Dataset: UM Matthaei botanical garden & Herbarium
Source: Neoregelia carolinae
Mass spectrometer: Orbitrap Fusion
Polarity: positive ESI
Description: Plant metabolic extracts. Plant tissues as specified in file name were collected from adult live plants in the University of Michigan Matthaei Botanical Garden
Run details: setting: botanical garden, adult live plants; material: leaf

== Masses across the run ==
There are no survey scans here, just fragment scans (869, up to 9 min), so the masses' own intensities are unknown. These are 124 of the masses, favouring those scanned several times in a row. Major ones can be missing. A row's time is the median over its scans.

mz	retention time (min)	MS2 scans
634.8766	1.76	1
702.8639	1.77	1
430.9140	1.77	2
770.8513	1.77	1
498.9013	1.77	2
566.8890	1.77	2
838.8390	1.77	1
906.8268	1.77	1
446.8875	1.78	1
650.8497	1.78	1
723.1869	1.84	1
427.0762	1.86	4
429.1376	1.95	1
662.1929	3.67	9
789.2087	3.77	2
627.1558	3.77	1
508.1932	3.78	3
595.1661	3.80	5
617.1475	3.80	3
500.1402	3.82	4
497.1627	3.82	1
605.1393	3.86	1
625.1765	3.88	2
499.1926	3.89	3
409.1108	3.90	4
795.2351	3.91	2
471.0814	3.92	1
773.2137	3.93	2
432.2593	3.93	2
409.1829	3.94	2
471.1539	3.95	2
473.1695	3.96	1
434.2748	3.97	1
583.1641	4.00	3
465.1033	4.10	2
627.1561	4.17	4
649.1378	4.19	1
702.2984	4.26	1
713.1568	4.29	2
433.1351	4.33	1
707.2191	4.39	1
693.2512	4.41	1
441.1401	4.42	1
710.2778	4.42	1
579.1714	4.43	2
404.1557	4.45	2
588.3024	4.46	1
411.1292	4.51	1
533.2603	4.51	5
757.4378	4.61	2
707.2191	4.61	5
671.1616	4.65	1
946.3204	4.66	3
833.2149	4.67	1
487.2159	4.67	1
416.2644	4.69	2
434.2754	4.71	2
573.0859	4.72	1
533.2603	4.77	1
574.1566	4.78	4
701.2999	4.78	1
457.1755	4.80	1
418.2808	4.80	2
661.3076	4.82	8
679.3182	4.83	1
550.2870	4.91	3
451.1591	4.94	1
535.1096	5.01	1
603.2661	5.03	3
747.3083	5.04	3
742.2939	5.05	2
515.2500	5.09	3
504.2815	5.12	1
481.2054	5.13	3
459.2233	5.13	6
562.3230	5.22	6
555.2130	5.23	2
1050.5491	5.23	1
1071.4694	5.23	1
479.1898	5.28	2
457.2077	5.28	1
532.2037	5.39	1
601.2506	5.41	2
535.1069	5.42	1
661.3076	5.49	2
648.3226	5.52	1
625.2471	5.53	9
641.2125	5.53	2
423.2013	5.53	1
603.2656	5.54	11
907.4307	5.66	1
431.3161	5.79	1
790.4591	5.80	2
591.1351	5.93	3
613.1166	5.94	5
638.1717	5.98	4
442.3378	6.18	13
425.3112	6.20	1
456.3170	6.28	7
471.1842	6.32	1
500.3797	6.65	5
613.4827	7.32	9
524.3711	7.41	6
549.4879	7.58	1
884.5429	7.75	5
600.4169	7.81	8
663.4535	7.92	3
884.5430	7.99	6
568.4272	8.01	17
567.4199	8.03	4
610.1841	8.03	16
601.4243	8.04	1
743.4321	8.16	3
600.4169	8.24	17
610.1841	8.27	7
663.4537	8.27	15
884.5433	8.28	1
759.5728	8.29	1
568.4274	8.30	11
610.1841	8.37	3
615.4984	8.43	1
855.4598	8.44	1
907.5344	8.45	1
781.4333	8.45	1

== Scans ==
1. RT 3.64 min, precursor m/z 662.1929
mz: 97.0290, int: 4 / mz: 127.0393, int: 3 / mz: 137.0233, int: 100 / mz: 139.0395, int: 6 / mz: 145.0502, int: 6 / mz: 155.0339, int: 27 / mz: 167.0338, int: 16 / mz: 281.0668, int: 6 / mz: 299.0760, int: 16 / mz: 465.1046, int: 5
Likely formula C27H32O18 ([M+NH4]+, ion C27H36NO18+).
Assigned peaks: 465.1046 C21H21O12+ (loss of C6H15NO6); 299.0760 C13H15O8+; 281.0668 C13H13O7+; 167.0338 C8H7O4+; 155.0339 C7H7O4+; 145.0502 C6H9O4+; 139.0395 C7H7O3+; 137.0233 C7H5O3+

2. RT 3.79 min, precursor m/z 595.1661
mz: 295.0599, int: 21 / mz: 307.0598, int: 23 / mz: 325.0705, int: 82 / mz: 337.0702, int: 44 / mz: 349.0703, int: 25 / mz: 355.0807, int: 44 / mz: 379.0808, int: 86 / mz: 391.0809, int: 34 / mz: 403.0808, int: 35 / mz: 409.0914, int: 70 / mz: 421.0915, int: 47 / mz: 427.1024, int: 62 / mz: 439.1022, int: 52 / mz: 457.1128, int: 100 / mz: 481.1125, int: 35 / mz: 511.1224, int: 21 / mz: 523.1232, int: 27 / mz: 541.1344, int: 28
C27H30O15, seen as [M+H]+. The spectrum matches Vicenin 2, O=c1cc(-c2ccc(O)cc2)oc2c(C3OC(CO)C(O)C(O)C3O)c(O)c(C3OC(CO)C(O)C(O)C3O)c(O)c12 (MSI level 2).
Assigned peaks: 541.1344 C27H25O12+ (loss of 3 H2O); 523.1232 C27H23O11+; 511.1224 C26H23O11+; 481.1125 C25H21O10+; 457.1128 C23H21O10+ (loss of C4H10O5); 427.1024 C22H19O9+ (loss of C5H12O6); 355.0807 C19H15O7+; 337.0702 C19H13O6+; 325.0705 C18H13O6+; 307.0598 C18H11O5+; 295.0599 C17H11O5+

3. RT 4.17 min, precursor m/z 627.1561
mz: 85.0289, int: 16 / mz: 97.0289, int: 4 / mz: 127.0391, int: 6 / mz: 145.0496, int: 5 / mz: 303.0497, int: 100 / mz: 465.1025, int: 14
Likely formula C27H30O17 ([M+H]+, ion C27H31O17+). Likely class: Flavonoids.
Assigned peaks: 465.1025 C21H21O12+ (loss of C6H10O5); 303.0497 C15H11O7+; 145.0496 C6H9O4+; 127.0391 C6H7O3+; 97.0289 C5H5O2+; 85.0289 C4H5O2+
Chance of each structure for C27H30O17 [M+H]+: q-Gal-glu, O=c1c(OC2OC(CO)C(O)C(O)C2O)c(-c2ccc(O)c(O)c2)oc2cc(OC3OC(CO)C(O)C(O)C3O)cc(O)c12 24%; Quercetin 3-gentiobioside, O=c1c(OC2OC(COC3OC(CO)C(O)C(O)C3O)C(O)C(O)C2O)c(-c2ccc(O)c(O)c2)oc2cc(O)cc(O)c12 7%; Quercetin 3-O-sophoroside, O=c1c(OC2OC(CO)C(O)C(O)C2OC2OC(CO)C(O)C(O)C2O)c(-c2ccc(O)c(O)c2)oc2cc(O)cc(O)c12 7%; Quercetin-3,4'-O-di-beta-glucoside, O=c1c(OC2OC(CO)C(O)C(O)C2O)c(-c2ccc(OC3OC(CO)C(O)C(O)C3O)c(O)c2)oc2cc(O)cc(O)c12 4%; Quercetin 3-beta-laminaribioside, O=c1c(OC2OC(CO)C(O)C(OC3OC(CO)C(O)C(O)C3O)C2O)c(-c2ccc(O)c(O)c2)oc2cc(O)cc(O)c12 4%; none of these 54%

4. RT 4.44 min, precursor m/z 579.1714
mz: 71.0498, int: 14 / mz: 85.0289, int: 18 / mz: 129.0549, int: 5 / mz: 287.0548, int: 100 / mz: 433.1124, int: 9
Putatively Kaempferitrin (C27H30O14, [M+H]+): c1c(OC2OC(C)C(O)C(O)C2O)cc2oc(-c3ccc(O)cc3)c(OC3OC(C)C(O)C(O)C3O)c(=O)c2c1O No standard was run, so an isomer is possible.
Assigned peaks: 433.1124 C21H21O10+ (loss of C6H10O4); 287.0548 C15H11O6+; 129.0549 C6H9O3+; 85.0289 C4H5O2+; 71.0498 C4H7O+

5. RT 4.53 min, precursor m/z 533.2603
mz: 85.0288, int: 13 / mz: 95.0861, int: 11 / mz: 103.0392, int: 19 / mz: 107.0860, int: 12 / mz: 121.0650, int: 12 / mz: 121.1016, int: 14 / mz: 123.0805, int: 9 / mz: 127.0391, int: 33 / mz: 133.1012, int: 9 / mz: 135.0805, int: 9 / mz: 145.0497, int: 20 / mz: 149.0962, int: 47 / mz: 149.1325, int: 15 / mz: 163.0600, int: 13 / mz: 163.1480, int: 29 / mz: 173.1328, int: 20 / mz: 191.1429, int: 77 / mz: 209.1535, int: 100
Likely formula C25H40O12 ([M+H]+, ion C25H41O12+).
Assigned peaks: 209.1535 C13H21O2+; 191.1429 C13H19O+; 173.1328 C13H17+; 163.1480 C12H19+; 163.0600 C6H11O5+; 149.1325 C11H17+; 149.0962 C10H13O+; 145.0497 C6H9O4+; 135.0805 C9H11O+; 133.1012 C10H13+; 127.0391 C6H7O3+; 123.0805 C8H11O+; 121.1016 C9H13+; 121.0650 C8H9O+; 107.0860 C8H11+; 103.0392 C4H7O3+; 95.0861 C7H11+; 85.0288 C4H5O2+

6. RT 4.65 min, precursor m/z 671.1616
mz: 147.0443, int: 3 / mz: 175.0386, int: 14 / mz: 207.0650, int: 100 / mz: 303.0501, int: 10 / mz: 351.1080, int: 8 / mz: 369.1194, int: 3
[M+H]+ of C32H30O16; a weak lead is COc1cc(C=CC(=O)OCC2OC(Oc3c(-c4ccc(O)c(O)c4)oc4cc(O)cc(O)c4c3=O)C(O)C(O)C2O)cc(OC)c1O or something close to it. Likely class: Flavonoids.
Assigned peaks: 351.1080 C17H19O8+; 303.0501 C15H11O7+; 207.0650 C11H11O4+; 175.0386 C10H7O3+
Chance of each structure for C32H30O16 [M+H]+: COc1cc(C=CC(=O)OCC2OC(Oc3c(-c4ccc(O)c(O)c4)oc4cc(O)cc(O)c4c3=O)C(O)C(O)C2O)cc(OC)c1O 28%; COc1cc(C=CC(=O)OCC2OC(Oc3cc(O)c4c(=O)c(O)c(-c5ccc(O)c(O)c5)oc4c3)C(O)C(O)C2O)cc(OC)c1O (in silico) 7%; COc1cc(C=CC(=O)OCC2OC(Oc3cc4oc(-c5ccc(O)c(O)c5)cc(=O)c4c(O)c3O)C(O)C(O)C2O)cc(OC)c1O (in silico) 4%; none of these 61%

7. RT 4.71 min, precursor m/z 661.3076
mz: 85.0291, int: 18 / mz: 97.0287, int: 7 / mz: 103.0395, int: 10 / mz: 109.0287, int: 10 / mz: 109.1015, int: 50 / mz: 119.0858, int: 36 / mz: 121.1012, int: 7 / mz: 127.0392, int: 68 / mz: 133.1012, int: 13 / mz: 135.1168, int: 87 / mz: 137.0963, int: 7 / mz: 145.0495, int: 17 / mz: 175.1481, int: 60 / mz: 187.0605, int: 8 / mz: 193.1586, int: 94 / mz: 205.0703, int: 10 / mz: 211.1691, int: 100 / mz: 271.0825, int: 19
Likely formula C31H48O15 ([M+H]+, ion C31H49O15+).
Assigned peaks: 271.0825 C12H15O7+; 211.1691 C13H23O2+; 205.0703 C8H13O6+; 193.1586 C13H21O+; 187.0605 C8H11O5+; 175.1481 C13H19+; 145.0495 C6H9O4+; 137.0963 C9H13O+; 135.1168 C10H15+; 133.1012 C10H13+; 127.0392 C6H7O3+; 121.1012 C9H13+; 119.0858 C9H11+; 109.1015 C8H13+; 109.0287 C6H5O2+; 103.0395 C4H7O3+; 97.0287 C5H5O2+; 85.0291 C4H5O2+

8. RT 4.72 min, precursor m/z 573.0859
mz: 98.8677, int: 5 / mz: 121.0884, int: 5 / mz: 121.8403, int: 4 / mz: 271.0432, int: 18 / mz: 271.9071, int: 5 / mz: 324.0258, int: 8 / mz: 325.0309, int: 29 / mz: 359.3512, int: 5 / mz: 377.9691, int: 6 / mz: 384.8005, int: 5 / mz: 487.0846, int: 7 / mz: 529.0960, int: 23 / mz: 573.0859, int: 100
[M+Na]+ of C24H22O15; a weak lead is Quercetin 3-O-malonylglucoside, O=C(O)CC(=O)OCC1OC(Oc2c(-c3ccc(O)c(O)c3)oc3cc(O)cc(O)c3c2=O)C(O)C(O)C1O or something close to it. Likely class: Flavonoids.
Assigned peaks: 573.0859 C24H22NaO15+ (precursor); 529.0960 C23H22NaO13+ (loss of CO2); 487.0846 C21H20NaO12+ (loss of C3H2O3); 325.0309 C15H10NaO7+; 271.0432 C9H12NaO8+

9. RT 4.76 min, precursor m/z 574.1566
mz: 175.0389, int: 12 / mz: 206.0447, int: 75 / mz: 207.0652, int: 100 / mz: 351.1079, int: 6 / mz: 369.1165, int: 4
Likely formula C27H27NO13 ([M+H]+, ion C27H28NO13+).
Assigned peaks: 351.1079 C17H19O8+; 207.0652 C11H11O4+; 206.0447 C10H8NO4+; 175.0389 C10H7O3+

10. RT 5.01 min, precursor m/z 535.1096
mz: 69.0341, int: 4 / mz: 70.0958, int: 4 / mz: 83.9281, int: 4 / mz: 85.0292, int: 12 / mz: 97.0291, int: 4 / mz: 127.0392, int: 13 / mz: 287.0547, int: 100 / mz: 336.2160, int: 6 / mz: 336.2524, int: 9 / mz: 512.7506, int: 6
[M+H]+ of C24H22O14; probably UNII-Y21Y84KXUM, O=C(O)CC(=O)OCC1OC(Oc2c(-c3ccc(O)cc3)oc3cc(O)cc(O)c3c2=O)C(O)C(O)C1O or a near isomer.
Assigned peaks: 287.0547 C15H11O6+; 127.0392 C6H7O3+; 97.0291 C5H5O2+; 85.0292 C4H5O2+; 69.0341 C4H5O+

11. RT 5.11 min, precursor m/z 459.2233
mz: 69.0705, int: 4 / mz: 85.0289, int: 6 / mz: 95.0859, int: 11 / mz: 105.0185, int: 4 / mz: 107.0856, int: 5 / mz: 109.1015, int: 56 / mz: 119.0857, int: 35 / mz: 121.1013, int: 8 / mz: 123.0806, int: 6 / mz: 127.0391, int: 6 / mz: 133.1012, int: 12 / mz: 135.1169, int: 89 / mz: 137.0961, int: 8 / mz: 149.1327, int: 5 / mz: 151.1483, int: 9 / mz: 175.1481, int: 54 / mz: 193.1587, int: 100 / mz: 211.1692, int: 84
[M+H]+ of C22H34O10; a weak lead is CC1=CC(=O)CC(C)(C)C1CCC(C)OC1OC(COC(=O)CC(=O)O)C(O)C(O)C1O or something close to it. Likely class: Fatty Acyls.
Assigned peaks: 211.1692 C13H23O2+; 193.1587 C13H21O+; 175.1481 C13H19+; 151.1483 C11H19+; 149.1327 C11H17+; 137.0961 C9H13O+; 135.1169 C10H15+; 133.1012 C10H13+; 127.0391 C6H7O3+; 123.0806 C8H11O+; 121.1013 C9H13+; 119.0857 C9H11+; 109.1015 C8H13+; 107.0856 C8H11+; 95.0859 C7H11+; 85.0289 C4H5O2+

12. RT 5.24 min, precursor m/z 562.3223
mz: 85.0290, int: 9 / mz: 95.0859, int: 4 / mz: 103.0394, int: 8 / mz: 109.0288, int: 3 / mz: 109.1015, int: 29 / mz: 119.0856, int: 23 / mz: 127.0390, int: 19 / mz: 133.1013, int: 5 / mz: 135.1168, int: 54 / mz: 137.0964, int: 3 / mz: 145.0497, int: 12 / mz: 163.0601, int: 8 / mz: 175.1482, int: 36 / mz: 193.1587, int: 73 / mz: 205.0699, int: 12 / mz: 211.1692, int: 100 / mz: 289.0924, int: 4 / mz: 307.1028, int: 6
Likely formula C27H44O11 ([M+NH4]+, ion C27H48NO11+).
Assigned peaks: 307.1028 C12H19O9+; 289.0924 C12H17O8+; 211.1692 C13H23O2+; 193.1587 C13H21O+; 175.1482 C13H19+; 163.0601 C6H11O5+; 145.0497 C6H9O4+; 135.1168 C10H15+; 133.1013 C10H13+; 127.0390 C6H7O3+; 119.0856 C9H11+; 109.1015 C8H13+; 103.0394 C4H7O3+; 95.0859 C7H11+; 85.0290 C4H5O2+

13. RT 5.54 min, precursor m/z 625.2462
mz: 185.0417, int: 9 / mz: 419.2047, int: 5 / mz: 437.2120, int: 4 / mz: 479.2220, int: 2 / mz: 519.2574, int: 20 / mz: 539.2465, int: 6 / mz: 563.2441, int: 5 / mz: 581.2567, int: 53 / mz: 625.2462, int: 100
Likely formula C28H42O14 ([M+Na]+, ion C28H42NaO14+).
Assigned peaks: 625.2462 C28H42NaO14+ (precursor); 581.2567 C27H42NaO12+ (loss of CO2); 539.2465 C25H40NaO11+ (loss of C3H2O3); 519.2574 C26H40NaO9+ (loss of C2H2O5); 419.2047 C21H32NaO7+; 185.0417 C6H10NaO5+

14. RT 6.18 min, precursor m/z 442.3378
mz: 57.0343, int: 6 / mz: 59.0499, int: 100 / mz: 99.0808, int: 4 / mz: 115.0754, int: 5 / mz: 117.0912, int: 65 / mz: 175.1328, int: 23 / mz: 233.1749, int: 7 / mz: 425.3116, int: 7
[M+NH4]+ of C21H44O8, probably PPG (7), CC(O)COC(C)COC(C)COC(C)COC(C)COC(C)COC(C)CO.
Assigned peaks: 425.3116 C21H45O8+ (loss of NH3); 233.1749 C12H25O4+; 175.1328 C9H19O3+; 117.0912 C6H13O2+; 115.0754 C6H11O2+; 59.0499 C3H7O+; 57.0343 C3H5O+
Chance of each structure for C21H44O8 [M+NH4]+: PPG (7), CC(O)COC(C)COC(C)COC(C)COC(C)COC(C)COC(C)CO 86%; CC(O)COCC(C)OCC(C)OCC(C)OCC(C)OCC(C)OCC(C)O 3%; none of these 11%

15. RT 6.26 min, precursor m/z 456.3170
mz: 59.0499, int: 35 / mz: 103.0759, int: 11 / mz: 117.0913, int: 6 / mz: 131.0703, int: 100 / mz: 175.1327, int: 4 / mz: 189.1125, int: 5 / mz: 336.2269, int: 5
Likely formula C21H42O9 ([M+NH4]+, ion C21H46NO9+).
Assigned peaks: 189.1125 C9H17O4+; 131.0703 C6H11O3+; 117.0913 C6H13O2+; 103.0759 C5H11O2+; 59.0499 C3H7O+
Chance of each structure for C21H42O9 [M+NH4]+: CC(O)COC(C)COC(C)COC(C)COC(C)COC(C)COC(C)C(=O)O (in silico) 15%; CC(O)COC(C)COC(C)COC(C)COC(C)COC(C)COCCC(=O)O 5%; none of these 80%

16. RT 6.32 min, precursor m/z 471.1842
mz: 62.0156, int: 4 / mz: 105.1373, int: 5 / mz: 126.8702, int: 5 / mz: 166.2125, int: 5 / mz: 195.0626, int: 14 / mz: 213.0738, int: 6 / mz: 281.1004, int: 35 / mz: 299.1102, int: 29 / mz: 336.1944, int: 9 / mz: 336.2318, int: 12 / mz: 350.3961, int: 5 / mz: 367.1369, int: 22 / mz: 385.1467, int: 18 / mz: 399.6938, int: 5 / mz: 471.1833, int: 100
[M+Na]+ of C20H32O11, probably CC(O)CC(=O)OC(C)CC(=O)OC(C)CC(=O)OC(C)CC(=O)OC(C)CC(=O)O. Likely class: Carboxylic acids and derivatives.
Assigned peaks: 471.1833 C20H32NaO11+ (precursor); 385.1467 C16H26NaO9+ (loss of C4H6O2); 367.1369 C16H24NaO8+ (loss of C4H8O3); 336.1944 C19H28O5+•; 299.1102 C12H20NaO7+ (loss of C8H12O4); 281.1004 C12H18NaO6+ (loss of C8H14O5); 213.0738 C8H14NaO5+; 195.0626 C8H12NaO4+
Chance of each structure for C20H32O11 [M+Na]+: CC(O)CC(=O)OC(C)CC(=O)OC(C)CC(=O)OC(C)CC(=O)OC(C)CC(=O)O 76%; none of these 24%

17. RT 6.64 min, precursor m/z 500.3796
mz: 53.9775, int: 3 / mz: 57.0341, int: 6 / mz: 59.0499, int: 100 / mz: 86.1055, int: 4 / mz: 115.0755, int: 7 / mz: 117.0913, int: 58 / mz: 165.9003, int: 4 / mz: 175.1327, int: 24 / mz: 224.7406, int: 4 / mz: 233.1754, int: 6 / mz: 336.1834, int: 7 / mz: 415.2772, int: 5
[M+NH4]+ of C24H50O9, probably PPG (8), CC(O)COC(C)COC(C)COC(C)COC(C)COC(C)COC(C)COC(C)CO.
Assigned peaks: 233.1754 C12H25O4+; 175.1327 C9H19O3+; 117.0913 C6H13O2+; 115.0755 C6H11O2+; 59.0499 C3H7O+; 57.0341 C3H5O+
Chance of each structure for C24H50O9 [M+NH4]+: PPG (8), CC(O)COC(C)COC(C)COC(C)COC(C)COC(C)COC(C)COC(C)CO 72%; CC(O)COC(C)COC(C)COC(C)COCC(C)OCC(C)OCC(C)OCC(C)O 6%; none of these 22%

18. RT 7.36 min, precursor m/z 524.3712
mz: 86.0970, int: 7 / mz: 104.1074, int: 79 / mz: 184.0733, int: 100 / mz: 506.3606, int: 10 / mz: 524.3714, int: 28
lysophosphatidylcholine; LPC 18:0; C26H54NO7P; [M+H]+.
Assigned peaks: 524.3714 C26H55NO7P+ (precursor); 506.3606 C26H53NO6P+ (loss of H2O); 184.0733 C5H15NO4P+; 104.1074 C5H14NO+; 86.0970 C5H12N+

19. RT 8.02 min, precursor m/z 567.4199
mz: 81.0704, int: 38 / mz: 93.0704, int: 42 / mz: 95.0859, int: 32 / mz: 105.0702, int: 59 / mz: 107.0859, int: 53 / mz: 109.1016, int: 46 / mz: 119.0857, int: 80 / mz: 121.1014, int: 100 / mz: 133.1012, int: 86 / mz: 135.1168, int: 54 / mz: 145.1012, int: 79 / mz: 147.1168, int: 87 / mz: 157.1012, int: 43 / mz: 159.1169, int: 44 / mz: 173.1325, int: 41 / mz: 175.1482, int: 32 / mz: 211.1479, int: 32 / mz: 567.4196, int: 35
Likely formula C40H54O2 ([M+H]+, ion C40H55O2+).
Assigned peaks: 567.4196 C40H55O2+ (precursor); 211.1479 C16H19+; 175.1482 C13H19+; 173.1325 C13H17+; 159.1169 C12H15+; 157.1012 C12H13+; 147.1168 C11H15+; 145.1012 C11H13+; 135.1168 C10H15+; 133.1012 C10H13+; 121.1014 C9H13+; 119.0857 C9H11+; 109.1016 C8H13+; 107.0859 C8H11+; 105.0702 C8H9+; 95.0859 C7H11+; 93.0704 C7H9+; 81.0704 C6H9+
Chance of each structure for C40H54O2 [M+H]+: Diatoxanthin, CC(C#CC1=C(C)CC(O)CC1(C)C)=CC=CC(C)=CC=CC=C(C)C=CC=C(C)C=CC1=C(C)CC(O)CC1(C)C 11%; none of these 89%

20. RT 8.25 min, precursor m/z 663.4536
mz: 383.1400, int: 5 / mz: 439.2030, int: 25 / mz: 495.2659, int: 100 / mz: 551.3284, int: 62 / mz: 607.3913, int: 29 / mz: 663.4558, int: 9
Neutral formula C42H63O4P ([M+H]+); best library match Tris(2,4-di-tert-butylphenyl)phosphate, SMILES c1(C(C)(C)C)cc(C(C)(C)C)ccc1OP(=O)(Oc1ccc(C(C)(C)C)cc1C(C)(C)C)Oc1ccc(C(C)(C)C)cc1C(C)(C)C. A positional isomer or stereoisomer could give the same spectrum.
Assigned peaks: 663.4558 C42H64O4P+ (precursor); 607.3913 C38H56O4P+ (loss of C4H8); 551.3284 C34H48O4P+ (loss of C8H16); 495.2659 C30H40O4P+ (loss of C12H24); 439.2030 C26H32O4P+; 383.1400 C22H24O4P+

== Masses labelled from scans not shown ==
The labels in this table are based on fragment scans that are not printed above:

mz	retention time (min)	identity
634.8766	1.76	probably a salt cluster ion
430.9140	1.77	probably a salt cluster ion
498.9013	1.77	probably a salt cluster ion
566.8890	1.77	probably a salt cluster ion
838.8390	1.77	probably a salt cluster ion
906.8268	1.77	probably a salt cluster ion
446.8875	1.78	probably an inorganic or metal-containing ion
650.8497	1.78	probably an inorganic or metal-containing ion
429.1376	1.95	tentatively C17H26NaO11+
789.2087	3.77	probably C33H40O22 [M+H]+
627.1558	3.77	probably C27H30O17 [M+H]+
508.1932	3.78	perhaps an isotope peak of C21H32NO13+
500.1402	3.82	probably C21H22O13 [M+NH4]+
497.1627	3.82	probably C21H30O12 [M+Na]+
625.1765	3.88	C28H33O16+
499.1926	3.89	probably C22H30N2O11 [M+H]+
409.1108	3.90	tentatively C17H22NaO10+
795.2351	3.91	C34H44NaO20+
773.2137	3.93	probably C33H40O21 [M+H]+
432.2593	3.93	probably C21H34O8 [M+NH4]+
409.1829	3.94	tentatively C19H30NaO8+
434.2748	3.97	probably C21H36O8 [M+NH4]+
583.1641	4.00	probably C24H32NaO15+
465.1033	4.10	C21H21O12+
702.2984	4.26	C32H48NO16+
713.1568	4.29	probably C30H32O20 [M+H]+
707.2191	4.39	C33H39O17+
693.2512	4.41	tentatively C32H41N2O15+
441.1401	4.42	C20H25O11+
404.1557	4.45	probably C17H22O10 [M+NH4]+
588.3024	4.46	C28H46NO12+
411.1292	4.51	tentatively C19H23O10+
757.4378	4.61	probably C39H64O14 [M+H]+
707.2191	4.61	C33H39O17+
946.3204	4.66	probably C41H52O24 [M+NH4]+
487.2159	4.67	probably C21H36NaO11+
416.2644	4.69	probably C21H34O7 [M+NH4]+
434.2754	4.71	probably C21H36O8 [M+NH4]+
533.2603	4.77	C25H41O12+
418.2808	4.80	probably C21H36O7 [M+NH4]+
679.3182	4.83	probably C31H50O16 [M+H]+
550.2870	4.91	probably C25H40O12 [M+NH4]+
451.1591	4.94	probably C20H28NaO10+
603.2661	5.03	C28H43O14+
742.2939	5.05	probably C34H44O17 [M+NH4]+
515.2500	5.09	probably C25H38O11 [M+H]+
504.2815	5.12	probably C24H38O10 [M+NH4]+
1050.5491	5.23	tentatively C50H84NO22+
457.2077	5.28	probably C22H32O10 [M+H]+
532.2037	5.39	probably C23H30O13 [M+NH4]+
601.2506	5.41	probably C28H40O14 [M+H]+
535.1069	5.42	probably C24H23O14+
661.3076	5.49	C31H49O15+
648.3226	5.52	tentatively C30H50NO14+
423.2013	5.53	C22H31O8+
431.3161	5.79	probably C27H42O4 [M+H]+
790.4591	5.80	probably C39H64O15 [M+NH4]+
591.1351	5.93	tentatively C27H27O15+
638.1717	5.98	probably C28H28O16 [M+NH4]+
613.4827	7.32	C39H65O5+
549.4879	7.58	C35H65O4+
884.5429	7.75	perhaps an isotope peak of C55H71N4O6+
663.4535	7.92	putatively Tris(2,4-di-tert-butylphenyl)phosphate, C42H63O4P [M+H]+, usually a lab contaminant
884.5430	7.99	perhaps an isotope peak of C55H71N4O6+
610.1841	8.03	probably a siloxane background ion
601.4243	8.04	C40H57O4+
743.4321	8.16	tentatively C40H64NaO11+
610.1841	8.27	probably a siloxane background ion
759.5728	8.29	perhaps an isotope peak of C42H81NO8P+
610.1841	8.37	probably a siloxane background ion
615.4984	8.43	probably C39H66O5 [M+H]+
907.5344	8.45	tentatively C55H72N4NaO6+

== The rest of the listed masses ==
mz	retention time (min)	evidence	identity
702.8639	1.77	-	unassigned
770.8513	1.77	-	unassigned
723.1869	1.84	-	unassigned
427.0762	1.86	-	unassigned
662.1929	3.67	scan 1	probably C27H32O18 [M+NH4]+
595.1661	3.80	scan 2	putatively Vicenin 2, C27H30O15 [M+H]+
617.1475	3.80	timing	probably [M+Na]+ of the molecule that gives 595.1661 (putatively Vicenin 2)
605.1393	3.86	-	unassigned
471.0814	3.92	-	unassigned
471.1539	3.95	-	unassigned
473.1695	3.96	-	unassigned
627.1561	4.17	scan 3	probably C27H30O17 [M+H]+
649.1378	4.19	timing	probably [M+Na]+ of the molecule that gives 627.1561 (C27H30O17)
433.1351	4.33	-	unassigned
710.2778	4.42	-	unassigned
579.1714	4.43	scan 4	putatively Kaempferitrin or an isomer, C27H30O14 [M+H]+
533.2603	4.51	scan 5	probably C25H40O12 [M+H]+
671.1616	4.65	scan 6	tentatively COc1cc(C=CC(=O)OCC2OC(Oc3c(-c4ccc(O)c(O)c4)oc4cc(O)cc(O)c4c3=O)C(O)C(O)C2O)cc(OC)c1O or an isomer, C32H30O16 [M+H]+
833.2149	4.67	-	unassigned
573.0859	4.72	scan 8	tentatively Quercetin 3-O-malonylglucoside or an isomer, C24H22O15 [M+Na]+
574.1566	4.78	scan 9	probably C27H27NO13 [M+H]+
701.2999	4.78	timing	probably [M+Na]+ of the molecule that gives 679.3182 (C31H50O16)
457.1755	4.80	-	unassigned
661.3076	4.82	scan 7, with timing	probably [M+H-H2O]+ of the molecule that gives 679.3182 (C31H50O16)
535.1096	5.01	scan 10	likely UNII-Y21Y84KXUM or an isomer, C24H22O14 [M+H]+
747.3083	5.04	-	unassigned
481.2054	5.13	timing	probably [M+Na]+ of the molecule that gives 459.2233 (C22H34O10)
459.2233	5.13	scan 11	tentatively CC1=CC(=O)CC(C)(C)C1CCC(C)OC1OC(COC(=O)CC(=O)O)C(O)C(O)C1O or an isomer, C22H34O10 [M+H]+
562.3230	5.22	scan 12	probably C27H44O11 [M+NH4]+
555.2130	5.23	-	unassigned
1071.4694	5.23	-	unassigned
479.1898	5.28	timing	probably [M+Na]+ of the molecule that gives 457.2077 (C22H32O10)
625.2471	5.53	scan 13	probably C28H42O14 [M+Na]+
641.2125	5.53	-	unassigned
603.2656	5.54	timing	probably [M+H]+ of the molecule that gives 625.2471 (C28H42O14)
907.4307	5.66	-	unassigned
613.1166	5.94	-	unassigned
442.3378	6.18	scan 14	likely PPG (7), C21H44O8 [M+NH4]+, usually a lab contaminant
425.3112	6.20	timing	probably [M+H]+ of the molecule that gives 442.3378 (likely PPG (7)), usually a lab contaminant
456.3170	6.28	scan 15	probably C21H42O9 [M+NH4]+
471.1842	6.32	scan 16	likely CC(O)CC(=O)OC(C)CC(=O)OC(C)CC(=O)OC(C)CC(=O)OC(C)CC(=O)O, C20H32O11 [M+Na]+
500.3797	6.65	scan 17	likely PPG (8), C24H50O9 [M+NH4]+, usually a lab contaminant
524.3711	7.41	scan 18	LPC 18:0, C26H54NO7P [M+H]+
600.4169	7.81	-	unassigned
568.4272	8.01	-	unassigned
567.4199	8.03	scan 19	probably C40H54O2 [M+H]+
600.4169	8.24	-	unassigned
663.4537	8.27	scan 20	putatively Tris(2,4-di-tert-butylphenyl)phosphate, C42H63O4P [M+H]+, usually a lab contaminant
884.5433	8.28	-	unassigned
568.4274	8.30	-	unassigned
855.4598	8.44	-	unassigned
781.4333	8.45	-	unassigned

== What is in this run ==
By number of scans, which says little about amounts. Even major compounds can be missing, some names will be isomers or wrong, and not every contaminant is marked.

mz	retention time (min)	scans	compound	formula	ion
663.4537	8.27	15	putatively Tris(2,4-di-tert-butylphenyl)phosphate, usually a lab contaminant	C42H63O4P	[M+H]+
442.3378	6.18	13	likely PPG (7), usually a lab contaminant	C21H44O8	[M+NH4]+
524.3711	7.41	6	LPC 18:0	C26H54NO7P	[M+H]+
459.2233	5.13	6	tentatively CC1=CC(=O)CC(C)(C)C1CCC(C)OC1OC(COC(=O)CC(=O)O)C(O)C(O)C1O or an isomer	C22H34O10	[M+H]+
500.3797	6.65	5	likely PPG (8), usually a lab contaminant	C24H50O9	[M+NH4]+
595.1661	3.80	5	putatively Vicenin 2	C27H30O15	[M+H]+
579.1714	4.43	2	putatively Kaempferitrin or an isomer	C27H30O14	[M+H]+
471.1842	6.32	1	likely CC(O)CC(=O)OC(C)CC(=O)OC(C)CC(=O)OC(C)CC(=O)OC(C)CC(=O)O	C20H32O11	[M+Na]+
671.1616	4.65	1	tentatively COc1cc(C=CC(=O)OCC2OC(Oc3c(-c4ccc(O)c(O)c4)oc4cc(O)cc(O)c4c3=O)C(O)C(O)C2O)cc(OC)c1O or an isomer	C32H30O16	[M+H]+
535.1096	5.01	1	likely UNII-Y21Y84KXUM or an isomer	C24H22O14	[M+H]+
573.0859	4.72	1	tentatively Quercetin 3-O-malonylglucoside or an isomer	C24H22O15	[M+Na]+